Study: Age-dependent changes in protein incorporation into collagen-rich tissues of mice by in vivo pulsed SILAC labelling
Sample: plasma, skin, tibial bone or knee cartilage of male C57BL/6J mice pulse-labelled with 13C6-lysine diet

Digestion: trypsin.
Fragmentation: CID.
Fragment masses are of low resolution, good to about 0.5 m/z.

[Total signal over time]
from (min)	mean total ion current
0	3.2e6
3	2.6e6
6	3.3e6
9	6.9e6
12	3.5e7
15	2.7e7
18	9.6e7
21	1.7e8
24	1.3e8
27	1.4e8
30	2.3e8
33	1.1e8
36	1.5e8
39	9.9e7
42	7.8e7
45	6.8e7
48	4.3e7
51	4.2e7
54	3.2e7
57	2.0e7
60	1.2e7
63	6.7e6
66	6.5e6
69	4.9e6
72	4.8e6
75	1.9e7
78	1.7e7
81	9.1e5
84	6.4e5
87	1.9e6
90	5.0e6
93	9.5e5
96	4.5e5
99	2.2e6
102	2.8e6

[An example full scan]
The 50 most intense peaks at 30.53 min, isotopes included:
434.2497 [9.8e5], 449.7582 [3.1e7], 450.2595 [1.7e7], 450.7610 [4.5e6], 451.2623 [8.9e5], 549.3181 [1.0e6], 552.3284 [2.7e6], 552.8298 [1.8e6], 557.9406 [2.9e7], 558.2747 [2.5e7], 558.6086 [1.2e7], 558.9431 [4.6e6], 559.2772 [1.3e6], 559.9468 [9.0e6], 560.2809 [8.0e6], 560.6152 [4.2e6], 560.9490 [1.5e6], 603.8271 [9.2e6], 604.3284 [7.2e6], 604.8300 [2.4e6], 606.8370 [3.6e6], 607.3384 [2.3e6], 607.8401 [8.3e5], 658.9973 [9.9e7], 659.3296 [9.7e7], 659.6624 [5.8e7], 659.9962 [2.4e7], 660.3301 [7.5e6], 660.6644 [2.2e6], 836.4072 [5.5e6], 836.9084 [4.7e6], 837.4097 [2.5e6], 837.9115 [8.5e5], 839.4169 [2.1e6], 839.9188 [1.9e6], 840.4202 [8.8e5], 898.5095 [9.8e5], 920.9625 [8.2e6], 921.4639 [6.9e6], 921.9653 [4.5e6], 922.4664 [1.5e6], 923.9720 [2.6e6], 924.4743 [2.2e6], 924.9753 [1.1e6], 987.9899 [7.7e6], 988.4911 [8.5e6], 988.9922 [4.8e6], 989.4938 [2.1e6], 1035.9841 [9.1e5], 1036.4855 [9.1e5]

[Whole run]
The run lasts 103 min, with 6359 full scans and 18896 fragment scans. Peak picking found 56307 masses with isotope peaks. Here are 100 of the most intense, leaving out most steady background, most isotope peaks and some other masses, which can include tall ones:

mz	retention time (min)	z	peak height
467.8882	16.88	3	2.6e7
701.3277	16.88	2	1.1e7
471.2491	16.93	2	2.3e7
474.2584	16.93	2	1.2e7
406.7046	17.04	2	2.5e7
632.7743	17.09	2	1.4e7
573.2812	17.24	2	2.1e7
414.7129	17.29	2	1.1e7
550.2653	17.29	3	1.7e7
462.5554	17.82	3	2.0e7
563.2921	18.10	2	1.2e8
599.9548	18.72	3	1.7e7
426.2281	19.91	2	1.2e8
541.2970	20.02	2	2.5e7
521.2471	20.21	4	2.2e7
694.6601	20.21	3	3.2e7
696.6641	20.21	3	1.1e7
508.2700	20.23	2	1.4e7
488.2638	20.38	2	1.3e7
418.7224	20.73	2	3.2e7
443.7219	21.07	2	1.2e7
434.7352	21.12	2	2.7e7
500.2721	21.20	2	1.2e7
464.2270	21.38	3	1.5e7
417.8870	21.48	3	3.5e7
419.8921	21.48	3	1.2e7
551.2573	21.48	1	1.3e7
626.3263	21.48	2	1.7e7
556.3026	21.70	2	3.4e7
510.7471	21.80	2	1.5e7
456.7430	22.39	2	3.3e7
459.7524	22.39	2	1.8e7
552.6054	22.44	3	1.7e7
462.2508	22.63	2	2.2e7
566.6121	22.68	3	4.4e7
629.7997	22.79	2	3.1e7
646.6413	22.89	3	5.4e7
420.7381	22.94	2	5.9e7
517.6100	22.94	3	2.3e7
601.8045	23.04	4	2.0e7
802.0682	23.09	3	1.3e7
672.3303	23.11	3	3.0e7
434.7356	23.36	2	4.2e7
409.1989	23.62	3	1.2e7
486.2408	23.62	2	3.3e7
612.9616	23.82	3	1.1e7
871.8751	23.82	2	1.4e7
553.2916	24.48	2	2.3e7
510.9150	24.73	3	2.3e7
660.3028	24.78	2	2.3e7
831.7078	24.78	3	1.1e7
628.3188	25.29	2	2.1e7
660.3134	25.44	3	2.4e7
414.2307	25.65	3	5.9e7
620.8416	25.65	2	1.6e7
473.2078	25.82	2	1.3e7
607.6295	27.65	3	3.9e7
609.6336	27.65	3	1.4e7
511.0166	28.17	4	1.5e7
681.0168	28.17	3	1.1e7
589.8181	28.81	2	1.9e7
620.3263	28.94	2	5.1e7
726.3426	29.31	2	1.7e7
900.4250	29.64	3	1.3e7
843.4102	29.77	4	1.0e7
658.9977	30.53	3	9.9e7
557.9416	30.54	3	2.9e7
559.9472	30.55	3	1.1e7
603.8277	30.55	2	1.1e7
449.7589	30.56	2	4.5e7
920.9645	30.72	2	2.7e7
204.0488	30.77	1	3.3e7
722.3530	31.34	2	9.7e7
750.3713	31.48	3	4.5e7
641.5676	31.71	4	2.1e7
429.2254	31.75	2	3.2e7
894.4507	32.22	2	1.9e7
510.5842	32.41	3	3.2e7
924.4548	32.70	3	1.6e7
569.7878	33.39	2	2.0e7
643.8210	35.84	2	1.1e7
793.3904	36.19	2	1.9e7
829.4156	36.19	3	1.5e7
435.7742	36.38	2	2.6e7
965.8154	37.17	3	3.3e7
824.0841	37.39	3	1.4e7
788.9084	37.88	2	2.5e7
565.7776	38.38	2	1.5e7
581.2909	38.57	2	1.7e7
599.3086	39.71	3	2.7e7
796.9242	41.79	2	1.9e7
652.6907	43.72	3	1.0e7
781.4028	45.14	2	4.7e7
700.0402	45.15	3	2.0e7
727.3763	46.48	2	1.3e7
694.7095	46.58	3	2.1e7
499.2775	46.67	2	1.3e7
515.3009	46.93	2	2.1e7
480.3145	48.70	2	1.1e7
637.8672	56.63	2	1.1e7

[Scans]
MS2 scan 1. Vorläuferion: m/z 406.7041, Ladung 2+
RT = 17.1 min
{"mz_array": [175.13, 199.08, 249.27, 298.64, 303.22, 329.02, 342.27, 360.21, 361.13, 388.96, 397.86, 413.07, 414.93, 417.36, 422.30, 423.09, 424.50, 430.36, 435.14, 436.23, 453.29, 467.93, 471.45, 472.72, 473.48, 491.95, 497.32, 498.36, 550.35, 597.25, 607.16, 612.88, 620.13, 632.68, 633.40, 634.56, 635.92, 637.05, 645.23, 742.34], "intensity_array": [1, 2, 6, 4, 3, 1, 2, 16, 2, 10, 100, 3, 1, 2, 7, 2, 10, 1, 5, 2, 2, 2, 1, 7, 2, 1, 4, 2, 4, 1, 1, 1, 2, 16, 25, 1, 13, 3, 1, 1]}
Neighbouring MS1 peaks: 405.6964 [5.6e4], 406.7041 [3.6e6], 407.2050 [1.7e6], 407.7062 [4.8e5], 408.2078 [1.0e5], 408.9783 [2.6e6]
Match: ESVHGQR
Est. probability: 99%
Alternatives: nothing close
From: Filaggrin family member 2 (Flg2, A0AAA9WWH7)
Peak labels:
249.27  y(4) 2+
298.64  y(5) 2+
303.22  y(2)
360.21  y(3)
361.13  y(3) M+1
397.86  precursor-H2O 2+
435.14  b(4)-H2O
436.23  b(4)-H2O M+1
453.29  b(4)
497.32  y(4)

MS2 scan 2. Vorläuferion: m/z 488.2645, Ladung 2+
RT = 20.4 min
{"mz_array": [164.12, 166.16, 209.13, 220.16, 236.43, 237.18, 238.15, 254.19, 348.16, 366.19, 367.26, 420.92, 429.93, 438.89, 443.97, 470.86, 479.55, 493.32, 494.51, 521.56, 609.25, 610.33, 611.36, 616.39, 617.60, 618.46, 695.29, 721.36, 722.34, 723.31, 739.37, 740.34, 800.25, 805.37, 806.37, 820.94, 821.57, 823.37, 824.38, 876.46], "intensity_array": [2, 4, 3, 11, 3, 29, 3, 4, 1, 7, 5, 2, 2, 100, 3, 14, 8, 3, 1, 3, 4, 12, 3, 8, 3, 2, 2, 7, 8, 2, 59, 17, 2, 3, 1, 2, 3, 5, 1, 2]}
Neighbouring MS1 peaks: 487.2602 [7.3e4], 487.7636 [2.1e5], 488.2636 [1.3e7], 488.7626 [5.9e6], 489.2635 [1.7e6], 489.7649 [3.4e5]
Match: VHENEITK[Label:13C(6)]
Est. probability: 99%
Alternatives: nothing close
From: Decorin (Dcn, P28654)
Peak labels:
209.13  a(2)
220.16  b(2)-NH3
237.18  b(2) or y(2)-NH3
254.19  y(2)
348.16  b(3)-H2O
366.19  b(3)
367.26  y(3)
438.89  y(7) 2+
609.25  b(5)
610.33  y(5)
611.36  y(5) M+1
721.36  y(6)-H2O
739.37  y(6)
740.34  y(6) M+1
805.37  b(7)-H2O
823.37  b(7)
824.38  b(7) M+1

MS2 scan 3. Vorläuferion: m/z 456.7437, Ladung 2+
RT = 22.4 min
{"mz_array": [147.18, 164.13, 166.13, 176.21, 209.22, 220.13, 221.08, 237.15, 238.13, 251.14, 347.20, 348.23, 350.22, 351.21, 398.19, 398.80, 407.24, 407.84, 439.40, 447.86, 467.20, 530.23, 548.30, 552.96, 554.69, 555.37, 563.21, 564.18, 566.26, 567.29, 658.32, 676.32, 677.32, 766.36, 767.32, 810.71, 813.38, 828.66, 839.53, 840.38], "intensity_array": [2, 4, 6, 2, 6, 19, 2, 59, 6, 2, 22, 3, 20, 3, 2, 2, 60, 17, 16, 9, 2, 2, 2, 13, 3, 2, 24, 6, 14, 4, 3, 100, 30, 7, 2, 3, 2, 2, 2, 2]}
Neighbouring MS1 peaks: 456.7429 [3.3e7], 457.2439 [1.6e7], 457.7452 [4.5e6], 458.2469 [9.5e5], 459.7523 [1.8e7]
Match: VHLTDAEK
Est. probability: 99%
Alternatives: nothing close
From: Beta-globin (Hbb-bs, A8DUK4) (or a close relative)
Peak labels:
147.18  y(1)
209.22  a(2)
220.13  b(2)-NH3
237.15  b(2)
347.20  y(3)
350.22  b(3)
351.21  b(3) M+1
398.19  y(7)-H2O 2+
407.24  y(7) 2+
447.86  precursor-H2O 2+
548.30  b(5)-H2O
563.21  y(5)
564.18  y(5) M+1
566.26  b(5)
567.29  b(5) M+1
658.32  y(6)-H2O
676.32  y(6)
677.32  y(6) M+1
766.36  b(7)
767.32  b(7) M+1
813.38  y(7)

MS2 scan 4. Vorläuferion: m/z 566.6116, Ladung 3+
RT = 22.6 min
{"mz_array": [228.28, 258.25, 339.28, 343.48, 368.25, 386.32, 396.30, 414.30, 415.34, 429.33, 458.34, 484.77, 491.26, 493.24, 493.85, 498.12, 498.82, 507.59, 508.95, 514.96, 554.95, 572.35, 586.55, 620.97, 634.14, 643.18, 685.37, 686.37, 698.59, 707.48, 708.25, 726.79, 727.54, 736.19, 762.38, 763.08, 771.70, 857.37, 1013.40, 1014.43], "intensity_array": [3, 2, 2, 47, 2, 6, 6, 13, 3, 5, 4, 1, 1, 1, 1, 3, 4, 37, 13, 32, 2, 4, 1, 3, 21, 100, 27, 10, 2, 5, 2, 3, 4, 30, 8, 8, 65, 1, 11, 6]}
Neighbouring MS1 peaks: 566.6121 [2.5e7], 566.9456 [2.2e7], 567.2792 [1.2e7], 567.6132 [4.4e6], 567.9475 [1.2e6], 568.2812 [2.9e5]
Match: GVAGEP[Oxidation]GRDGTP[Oxidation]GGP[Oxidation]GIR
Est. probability: 70%
Alternatives: nothing close
From: Collagen alpha-1(III) chain (Col3a1, P08121), if the peptide is right
Peak labels:
228.28  b(3)
343.48  y(7) 2+
386.32  a(5)
396.30  b(5)-H2O
414.30  b(5)
415.34  b(5) M+1
458.34  y(4)
507.59  b(11) 2+
514.96  y(16) 3+
572.35  y(6)
620.97  b(14) 2+
634.14  y(13)-H2O 2+ or y(13)-NH3 2+
643.18  y(13) 2+
685.37  y(7)
686.37  y(7) M+1
698.59  y(14)-H2O 2+
707.48  y(14) 2+
726.79  y(15)-H2O 2+
736.19  y(15) 2+
762.38  b(17) 2+ or y(16)-H2O 2+
771.70  y(16) 2+
1013.40  b(11)
1014.43  b(11) M+1

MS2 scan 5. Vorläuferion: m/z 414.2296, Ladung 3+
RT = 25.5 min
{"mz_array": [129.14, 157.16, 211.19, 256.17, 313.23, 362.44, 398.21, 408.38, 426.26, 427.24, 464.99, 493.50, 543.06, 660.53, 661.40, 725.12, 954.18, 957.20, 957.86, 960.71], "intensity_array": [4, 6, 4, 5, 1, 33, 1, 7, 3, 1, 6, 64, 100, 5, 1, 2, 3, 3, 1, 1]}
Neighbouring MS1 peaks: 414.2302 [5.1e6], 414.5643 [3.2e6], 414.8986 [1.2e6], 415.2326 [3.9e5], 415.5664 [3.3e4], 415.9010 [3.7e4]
Match: GVVGLP[Oxidation]GQRGER
Est. probability: 30%
Alternatives: nothing close
From: Collagen alpha-1(I) chain (Col1a1, P11087), if the peptide is right
Peak labels:
129.14  a(2)
256.17  b(3)
313.23  b(4)
362.44  y(10) 3+ or b(8) 2+
426.26  b(5)
427.24  b(5) M+1
464.99  y(8) 2+
493.50  y(9) 2+
543.06  y(10) 2+

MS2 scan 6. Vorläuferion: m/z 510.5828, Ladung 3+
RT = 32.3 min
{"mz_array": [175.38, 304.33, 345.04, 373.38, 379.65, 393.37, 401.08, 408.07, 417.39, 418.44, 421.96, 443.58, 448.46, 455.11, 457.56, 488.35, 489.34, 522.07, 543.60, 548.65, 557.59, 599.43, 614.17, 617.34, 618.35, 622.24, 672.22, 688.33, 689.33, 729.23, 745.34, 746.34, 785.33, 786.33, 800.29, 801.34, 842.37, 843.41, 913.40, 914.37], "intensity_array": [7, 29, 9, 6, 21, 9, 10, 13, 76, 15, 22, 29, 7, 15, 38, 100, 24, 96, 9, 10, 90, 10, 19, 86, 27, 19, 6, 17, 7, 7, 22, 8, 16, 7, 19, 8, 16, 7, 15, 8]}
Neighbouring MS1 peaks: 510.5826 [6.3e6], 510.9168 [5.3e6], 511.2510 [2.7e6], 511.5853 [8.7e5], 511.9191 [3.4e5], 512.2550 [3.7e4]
Match: IGGHGAEYGAEALER
Est. probability: 75%
Alternatives: VGGHAAEYGAEALER (25%)
The fragments do not clearly separate these candidates.
From: Hemoglobin subunit alpha (Hba, P01942) (or a close relative), if the peptide is right
Peak labels, taking the likeliest candidate:
373.38  y(7) 2+
393.37  b(8) 2+
417.39  y(3)
418.44  y(3) M+1
421.96  b(9) 2+
455.11  y(8) 2+
457.56  b(10) 2+
488.35  y(4)
489.34  y(4) M+1
522.07  b(11) 2+
557.59  b(12) 2+
614.17  b(13) 2+
617.34  y(5)
618.35  y(5) M+1
622.24  b(7)
688.33  y(6)
689.33  y(6) M+1
745.34  y(7)
746.34  y(7) M+1
785.33  b(8)
786.33  b(8) M+1
842.37  b(9)
843.41  b(9) M+1
913.40  b(10)
914.37  b(10) M+1

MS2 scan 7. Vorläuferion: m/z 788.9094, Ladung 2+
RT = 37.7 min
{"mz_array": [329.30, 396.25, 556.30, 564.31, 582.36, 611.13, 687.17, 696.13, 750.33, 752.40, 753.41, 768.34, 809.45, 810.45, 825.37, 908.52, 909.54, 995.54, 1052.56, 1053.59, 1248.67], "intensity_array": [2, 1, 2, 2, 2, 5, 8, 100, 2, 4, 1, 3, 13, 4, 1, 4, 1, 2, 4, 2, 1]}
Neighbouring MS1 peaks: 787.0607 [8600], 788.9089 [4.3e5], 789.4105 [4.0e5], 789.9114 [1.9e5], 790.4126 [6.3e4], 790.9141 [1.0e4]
Match: GEP[Oxidation]GPAGSVGPVGAVGPR
Est. probability: 70%
Alternatives: nothing close
From: Collagen alpha-2(I) chain (Col1a2, Q01149), if the peptide is right
Peak labels:
556.30  y(6)
564.31  b(7)-H2O
611.13  y(14) 2+
687.17  y(16)-H2O 2+
696.13  y(16) 2+
750.33  b(9)-H2O
752.40  y(8)
753.41  y(8) M+1
768.34  b(9)
809.45  y(9)
810.45  y(9) M+1
825.37  b(10)
908.52  y(10)
909.54  y(10) M+1
995.54  y(11)
1052.56  y(12)
1053.59  y(12) M+1
1248.67  b(15)

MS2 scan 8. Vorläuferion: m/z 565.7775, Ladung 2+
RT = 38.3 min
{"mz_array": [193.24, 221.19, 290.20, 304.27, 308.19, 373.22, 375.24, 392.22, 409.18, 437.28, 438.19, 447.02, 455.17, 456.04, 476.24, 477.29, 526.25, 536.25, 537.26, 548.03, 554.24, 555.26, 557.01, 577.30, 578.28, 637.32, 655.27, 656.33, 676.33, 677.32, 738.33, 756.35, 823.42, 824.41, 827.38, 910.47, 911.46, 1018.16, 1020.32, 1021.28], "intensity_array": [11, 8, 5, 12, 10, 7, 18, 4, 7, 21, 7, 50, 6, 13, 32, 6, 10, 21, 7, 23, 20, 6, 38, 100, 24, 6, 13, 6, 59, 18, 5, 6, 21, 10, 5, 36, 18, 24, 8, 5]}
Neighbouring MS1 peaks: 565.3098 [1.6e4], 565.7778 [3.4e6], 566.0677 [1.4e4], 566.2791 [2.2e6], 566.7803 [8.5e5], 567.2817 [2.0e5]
Match: GYSFVTTAER
Est. probability: 99%
Alternatives: nothing close
From: Actin, alpha skeletal muscle (Acta1, P68134) (or a close relative)
Peak labels:
193.24  a(2)
221.19  b(2)
290.20  b(3)-H2O
304.27  y(2)
308.19  b(3)
375.24  y(3)
437.28  b(4)-H2O
455.17  b(4)
456.04  y(8) 2+
476.24  y(4)
477.29  y(4) M+1
526.25  a(5)
536.25  b(5)-H2O
554.24  b(5)
555.26  b(5) M+1
557.01  precursor-H2O 2+
577.30  y(5)
578.28  y(5) M+1
637.32  b(6)-H2O
655.27  b(6)
656.33  b(6) M+1
676.33  y(6)
677.32  y(6) M+1
738.33  b(7)-H2O
756.35  b(7)
823.42  y(7)
824.41  y(7) M+1
827.38  b(8)
910.47  y(8)
911.46  y(8) M+1

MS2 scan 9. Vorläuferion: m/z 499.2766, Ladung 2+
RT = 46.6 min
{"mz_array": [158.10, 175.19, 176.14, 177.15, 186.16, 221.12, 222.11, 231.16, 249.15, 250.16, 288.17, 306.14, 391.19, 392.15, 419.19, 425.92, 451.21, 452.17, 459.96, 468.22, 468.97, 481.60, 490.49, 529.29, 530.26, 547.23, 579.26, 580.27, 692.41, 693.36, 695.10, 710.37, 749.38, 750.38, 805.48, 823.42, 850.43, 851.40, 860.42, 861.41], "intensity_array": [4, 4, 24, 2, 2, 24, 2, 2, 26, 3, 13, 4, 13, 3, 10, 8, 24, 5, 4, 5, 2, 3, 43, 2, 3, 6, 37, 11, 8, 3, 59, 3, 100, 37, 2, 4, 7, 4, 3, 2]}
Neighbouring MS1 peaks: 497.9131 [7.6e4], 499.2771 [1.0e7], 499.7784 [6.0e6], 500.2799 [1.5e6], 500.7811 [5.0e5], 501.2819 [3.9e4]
Match: FTGLQYLR
Est. probability: 99%
Alternatives: nothing close
From: Lumican (Lum, P51885)
Peak labels:
158.10  y(1)-NH3
175.19  y(1)
221.12  a(2)
231.16  b(2)-H2O
249.15  b(2)
288.17  y(2)
306.14  b(3)
391.19  a(4)
419.19  b(4)
425.92  y(7) 2+
451.21  y(3)
452.17  y(3) M+1
490.49  precursor-H2O 2+
529.29  b(5)-H2O
530.26  b(5)-NH3
547.23  b(5)
579.26  y(4)
580.27  y(4) M+1
692.41  y(5)
710.37  b(6)
749.38  y(6)
750.38  y(6) M+1
805.48  b(7)-H2O
823.42  b(7)
850.43  y(7)
851.40  y(7) M+1

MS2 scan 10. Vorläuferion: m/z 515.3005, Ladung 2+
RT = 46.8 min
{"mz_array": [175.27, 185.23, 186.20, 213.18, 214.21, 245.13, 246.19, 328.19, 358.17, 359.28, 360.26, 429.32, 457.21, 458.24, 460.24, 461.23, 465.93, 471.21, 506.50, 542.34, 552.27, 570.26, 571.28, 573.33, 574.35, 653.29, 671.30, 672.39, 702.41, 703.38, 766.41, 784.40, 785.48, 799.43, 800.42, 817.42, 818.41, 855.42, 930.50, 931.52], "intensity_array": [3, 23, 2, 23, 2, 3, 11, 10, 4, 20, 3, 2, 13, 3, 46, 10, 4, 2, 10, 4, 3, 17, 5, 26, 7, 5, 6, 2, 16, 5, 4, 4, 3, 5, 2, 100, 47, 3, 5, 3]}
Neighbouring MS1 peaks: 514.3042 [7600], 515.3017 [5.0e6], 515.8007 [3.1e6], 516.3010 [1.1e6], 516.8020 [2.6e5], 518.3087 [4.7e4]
Match: VLDELTLAR
Est. probability: 99%
Alternatives: nothing close
From: Keratin, type I cytoskeletal 14 (Krt14, Q61781) (or a close relative)
Peak labels:
185.23  a(2)
213.18  b(2)
246.19  y(2)
328.19  b(3)
359.28  y(3)
360.26  y(3) M+1
457.21  b(4)
458.24  b(4) M+1
460.24  y(4)
461.23  y(4) M+1
465.93  y(8) 2+
506.50  precursor-H2O 2+
542.34  a(5)
552.27  b(5)-H2O
570.26  b(5)
571.28  b(5) M+1
573.33  y(5)
574.35  y(5) M+1
653.29  b(6)-H2O
671.30  b(6)
672.39  b(6) M+1
702.41  y(6)
703.38  y(6) M+1
766.41  b(7)-H2O
784.40  b(7)
785.48  b(7) M+1
799.43  y(7)-H2O
817.42  y(7)
818.41  y(7) M+1
855.42  b(8)
930.50  y(8)
931.52  y(8) M+1

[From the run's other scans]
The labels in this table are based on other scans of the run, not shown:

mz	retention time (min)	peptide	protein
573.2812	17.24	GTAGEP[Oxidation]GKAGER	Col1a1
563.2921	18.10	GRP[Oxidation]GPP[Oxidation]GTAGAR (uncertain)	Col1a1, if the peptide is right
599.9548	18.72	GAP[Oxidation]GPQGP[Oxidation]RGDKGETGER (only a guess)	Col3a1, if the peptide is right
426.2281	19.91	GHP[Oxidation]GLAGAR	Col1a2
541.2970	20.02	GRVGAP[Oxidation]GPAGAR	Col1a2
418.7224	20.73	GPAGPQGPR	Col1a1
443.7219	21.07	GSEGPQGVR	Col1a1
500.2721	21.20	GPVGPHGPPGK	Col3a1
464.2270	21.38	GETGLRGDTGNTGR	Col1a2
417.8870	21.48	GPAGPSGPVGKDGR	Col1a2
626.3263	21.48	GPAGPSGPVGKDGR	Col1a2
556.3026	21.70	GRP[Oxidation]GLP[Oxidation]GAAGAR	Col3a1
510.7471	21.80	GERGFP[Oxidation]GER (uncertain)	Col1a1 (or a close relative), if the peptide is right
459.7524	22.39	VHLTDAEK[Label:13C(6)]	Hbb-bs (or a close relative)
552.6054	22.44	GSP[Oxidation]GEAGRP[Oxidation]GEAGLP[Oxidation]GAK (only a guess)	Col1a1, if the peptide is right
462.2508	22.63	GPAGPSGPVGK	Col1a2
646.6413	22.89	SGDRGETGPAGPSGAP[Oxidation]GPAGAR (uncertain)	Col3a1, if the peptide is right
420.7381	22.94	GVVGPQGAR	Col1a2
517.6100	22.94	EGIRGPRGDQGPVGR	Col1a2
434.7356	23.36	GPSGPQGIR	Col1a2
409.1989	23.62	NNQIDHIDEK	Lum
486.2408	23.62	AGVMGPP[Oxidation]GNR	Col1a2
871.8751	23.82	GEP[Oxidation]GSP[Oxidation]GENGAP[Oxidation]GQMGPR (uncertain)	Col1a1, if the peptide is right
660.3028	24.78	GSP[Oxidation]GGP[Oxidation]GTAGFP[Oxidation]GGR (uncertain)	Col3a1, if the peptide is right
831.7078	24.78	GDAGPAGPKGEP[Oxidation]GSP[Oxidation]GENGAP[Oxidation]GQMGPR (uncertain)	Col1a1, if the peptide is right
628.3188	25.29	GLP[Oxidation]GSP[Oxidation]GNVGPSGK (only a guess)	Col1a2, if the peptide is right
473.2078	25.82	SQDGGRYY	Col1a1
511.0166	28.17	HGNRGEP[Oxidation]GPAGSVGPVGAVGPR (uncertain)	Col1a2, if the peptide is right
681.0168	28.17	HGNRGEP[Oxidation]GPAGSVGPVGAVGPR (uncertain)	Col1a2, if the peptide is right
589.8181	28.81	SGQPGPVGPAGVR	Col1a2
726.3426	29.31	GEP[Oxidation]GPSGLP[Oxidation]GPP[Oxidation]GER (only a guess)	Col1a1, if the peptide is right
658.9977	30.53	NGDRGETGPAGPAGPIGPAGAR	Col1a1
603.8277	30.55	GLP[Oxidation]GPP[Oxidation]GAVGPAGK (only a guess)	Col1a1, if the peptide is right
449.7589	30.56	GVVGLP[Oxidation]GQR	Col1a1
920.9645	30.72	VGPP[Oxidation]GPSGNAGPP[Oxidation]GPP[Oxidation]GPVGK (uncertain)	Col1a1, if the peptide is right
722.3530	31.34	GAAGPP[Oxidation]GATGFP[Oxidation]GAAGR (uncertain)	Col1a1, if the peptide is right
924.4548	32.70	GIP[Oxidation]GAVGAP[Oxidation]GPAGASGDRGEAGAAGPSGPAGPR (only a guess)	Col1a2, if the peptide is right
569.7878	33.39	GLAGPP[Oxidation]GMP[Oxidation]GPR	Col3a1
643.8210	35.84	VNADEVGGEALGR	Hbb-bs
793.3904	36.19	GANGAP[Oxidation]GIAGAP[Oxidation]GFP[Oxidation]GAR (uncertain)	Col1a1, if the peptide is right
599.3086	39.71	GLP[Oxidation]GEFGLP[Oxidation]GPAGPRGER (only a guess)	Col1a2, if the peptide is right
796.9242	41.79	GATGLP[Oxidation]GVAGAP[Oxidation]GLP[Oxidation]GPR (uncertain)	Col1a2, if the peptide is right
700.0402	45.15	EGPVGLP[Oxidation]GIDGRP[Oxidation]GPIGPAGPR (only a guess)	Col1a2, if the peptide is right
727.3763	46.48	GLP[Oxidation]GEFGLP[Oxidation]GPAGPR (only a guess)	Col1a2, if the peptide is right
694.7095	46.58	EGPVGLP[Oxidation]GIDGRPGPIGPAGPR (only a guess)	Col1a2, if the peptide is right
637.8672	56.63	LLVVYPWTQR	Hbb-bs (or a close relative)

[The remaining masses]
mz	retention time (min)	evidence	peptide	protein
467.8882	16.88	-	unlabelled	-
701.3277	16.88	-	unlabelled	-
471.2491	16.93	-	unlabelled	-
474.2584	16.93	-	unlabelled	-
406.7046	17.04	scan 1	ESVHGQR	Flg2
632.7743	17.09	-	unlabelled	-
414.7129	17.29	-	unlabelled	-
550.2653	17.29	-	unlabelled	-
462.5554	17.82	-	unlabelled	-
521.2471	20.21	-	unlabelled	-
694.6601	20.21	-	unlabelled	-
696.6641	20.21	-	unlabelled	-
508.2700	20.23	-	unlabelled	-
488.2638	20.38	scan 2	VHENEITK[Label:13C(6)]	Dcn
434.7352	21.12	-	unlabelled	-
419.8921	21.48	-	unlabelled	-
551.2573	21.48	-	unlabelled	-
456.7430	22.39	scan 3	VHLTDAEK	Hbb-bs (or a close relative)
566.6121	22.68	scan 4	GVAGEP[Oxidation]GRDGTP[Oxidation]GGP[Oxidation]GIR (uncertain)	Col3a1, if the peptide is right
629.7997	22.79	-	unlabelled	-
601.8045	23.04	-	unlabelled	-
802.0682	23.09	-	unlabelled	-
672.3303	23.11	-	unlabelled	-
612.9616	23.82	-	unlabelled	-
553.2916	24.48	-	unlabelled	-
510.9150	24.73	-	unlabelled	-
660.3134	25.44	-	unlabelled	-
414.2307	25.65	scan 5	GVVGLP[Oxidation]GQRGER (only a guess)	Col1a1, if the peptide is right
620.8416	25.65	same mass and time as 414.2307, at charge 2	GVVGLP[Oxidation]GQRGER (only a guess)	Col1a1, if the peptide is right
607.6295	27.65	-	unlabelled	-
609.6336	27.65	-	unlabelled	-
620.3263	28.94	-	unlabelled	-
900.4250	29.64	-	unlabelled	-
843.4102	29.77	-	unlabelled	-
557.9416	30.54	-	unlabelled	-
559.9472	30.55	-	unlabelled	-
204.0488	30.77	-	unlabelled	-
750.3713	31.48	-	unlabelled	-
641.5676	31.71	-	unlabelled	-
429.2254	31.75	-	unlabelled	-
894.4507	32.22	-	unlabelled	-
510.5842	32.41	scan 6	IGGHGAEYGAEALER (uncertain)	Hba (or a close relative), if the peptide is right
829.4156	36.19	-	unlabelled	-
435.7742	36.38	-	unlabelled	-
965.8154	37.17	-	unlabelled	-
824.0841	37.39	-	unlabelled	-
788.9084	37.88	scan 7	GEP[Oxidation]GPAGSVGPVGAVGPR (uncertain)	Col1a2, if the peptide is right
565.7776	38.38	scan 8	GYSFVTTAER	Acta1 (or a close relative)
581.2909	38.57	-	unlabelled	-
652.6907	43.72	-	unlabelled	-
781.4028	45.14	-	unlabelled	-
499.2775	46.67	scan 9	FTGLQYLR	Lum
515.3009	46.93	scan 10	VLDELTLAR	Krt14 (or a close relative)
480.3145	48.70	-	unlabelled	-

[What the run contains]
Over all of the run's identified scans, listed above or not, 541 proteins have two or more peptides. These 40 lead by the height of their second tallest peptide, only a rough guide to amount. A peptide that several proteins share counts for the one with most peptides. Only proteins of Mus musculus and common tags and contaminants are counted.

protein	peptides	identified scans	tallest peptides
Collagen alpha-1(I) chain (Col1a1, P11087)	105	249	1.2e8 9.9e7 9.7e7
Collagen alpha-2(I) chain (Col1a2, Q01149)	83	158	1.2e8 5.9e7 5.1e7
Collagen alpha-1(III) chain (Col3a1, P08121)	70	121	5.4e7 4.4e7 3.4e7
Trypsin (P00761, Sus scrofa), a common contaminant	8	28	1.1e8 2.3e7 1.9e7
Actin, alpha skeletal muscle (Acta1, P68134)	40	94	4.1e7 1.8e7 1.5e7
Keratin, type I cytoskeletal 10 (Krt10, P02535)	45	75	2.2e7 1.6e7 8.6e6
Lumican (Lum, P51885)	24	56	1.3e7 1.2e7 9.5e6
Beta-globin (Hbb-bs, A8DUK4)	18	58	3.3e7 1.1e7 1.1e7
Histone H2B type 1-C/E/G (H2bc4, Q6ZWY9) (or a close relative)	17	30	2.0e7 1.1e7 5.8e6
Hemoglobin subunit alpha (Hba, P01942)	12	38	3.2e7 9.7e6 9.6e6
Decorin (Dcn, P28654)	25	51	1.3e7 9.5e6 9.4e6
Keratin, type II cytoskeletal 5 (Krt5, Q922U2)	60	112	9.3e6 8.7e6 8.7e6
Histone H3.3 (H3-3a, P84244) (or a close relative)	8	13	2.4e7 7.8e6 5.8e6
Histone H4 (H4c1, P62806)	12	20	7.7e6 7.0e6 3.3e6
Keratin, type I cytoskeletal 14 (Krt14, Q61781)	45	76	2.1e7 6.6e6 5.4e6
Actin, cytoplasmic 2 (Actg1, P63260)	10	27	6.8e6 6.6e6 6.0e5
Keratin, type II cytoskeletal 1b (Krt77, Q6IFZ6)	52	104	6.3e6 5.7e6 5.4e6
Keratin, type I cytoskeletal 15 (Krt15, Q61414)	31	45	5.5e6 4.9e6 3.2e6
Filaggrin family member 2 (Flg2, A0AAA9WWH7)	25	35	2.5e7 4.6e6 2.6e6
Histone H2A type 2-A (Hist2h2aa1, Q6GSS7) (or a close relative)	19	29	4.3e7 4.1e6 1.4e6
Alpha-1-antitrypsin 1-3 (Serpina1c, Q00896) (or a close relative)	17	28	5.2e6 4.0e6 3.3e6
Carbonic anhydrase 3 (Ca3, P16015)	14	20	6.7e6 3.7e6 1.3e6
Collagen alpha-1(V) chain (Col5a1, O88207)	19	25	4.8e6 3.2e6 2.4e6
Prelamin-A/C (Lmna, P48678)	34	44	6.2e6 3.1e6 1.4e6
Galectin (Lgals7, Q9CRB1)	9	13	4.7e6 3.1e6 1.9e6
Prolargin (Prelp, Q9JK53)	20	38	3.8e6 2.9e6 2.4e6
Fructose-bisphosphate aldolase A (Aldoa, P05064)	18	32	5.2e6 2.7e6 1.3e6
Myosin-4 (Myh4, Q5SX39)	118	203	2.9e6 2.6e6 2.4e6
Vimentin (Vim, P20152)	47	71	2.8e6 2.2e6 2.1e6
Glyceraldehyde-3-phosphate dehydrogenase (Gapdh, P16858)	22	42	2.6e6 2.1e6 1.9e6
Creatine kinase M-type (Ckm, P07310)	23	35	3.3e6 2.1e6 7.2e5
Tropomyosin alpha-1 chain (Tpm1, P58771)	29	46	4.4e6 2.0e6 8.5e5
Apolipoprotein A-I (Apoa1, Q00623)	12	21	4.1e6 1.9e6 1.2e6
Keratin, type II cytoskeletal 1 (Krt1, P04104)	26	40	2.4e6 1.8e6 1.5e6
Collagen alpha-1(VI) chain (Col6a1, Q04857)	27	33	2.7e6 1.8e6 1.5e6
Collagen alpha-3(VI) chain (Col6a3, E9PWQ3)	109	155	1.9e6 1.7e6 1.4e6
Asporin (Aspn, Q99MQ4)	25	43	1.8e6 1.6e6 1.1e6
Albumin (Alb, P07724)	25	35	2.7e6 1.6e6 1.0e6
Protein S100-A6 (S100a6, P14069)	4	7	2.3e6 1.6e6 1.8e5
Myosin light chain 1/3, skeletal muscle isoform (Myl1, P05977)	17	38	2.1e6 1.5e6 1.4e6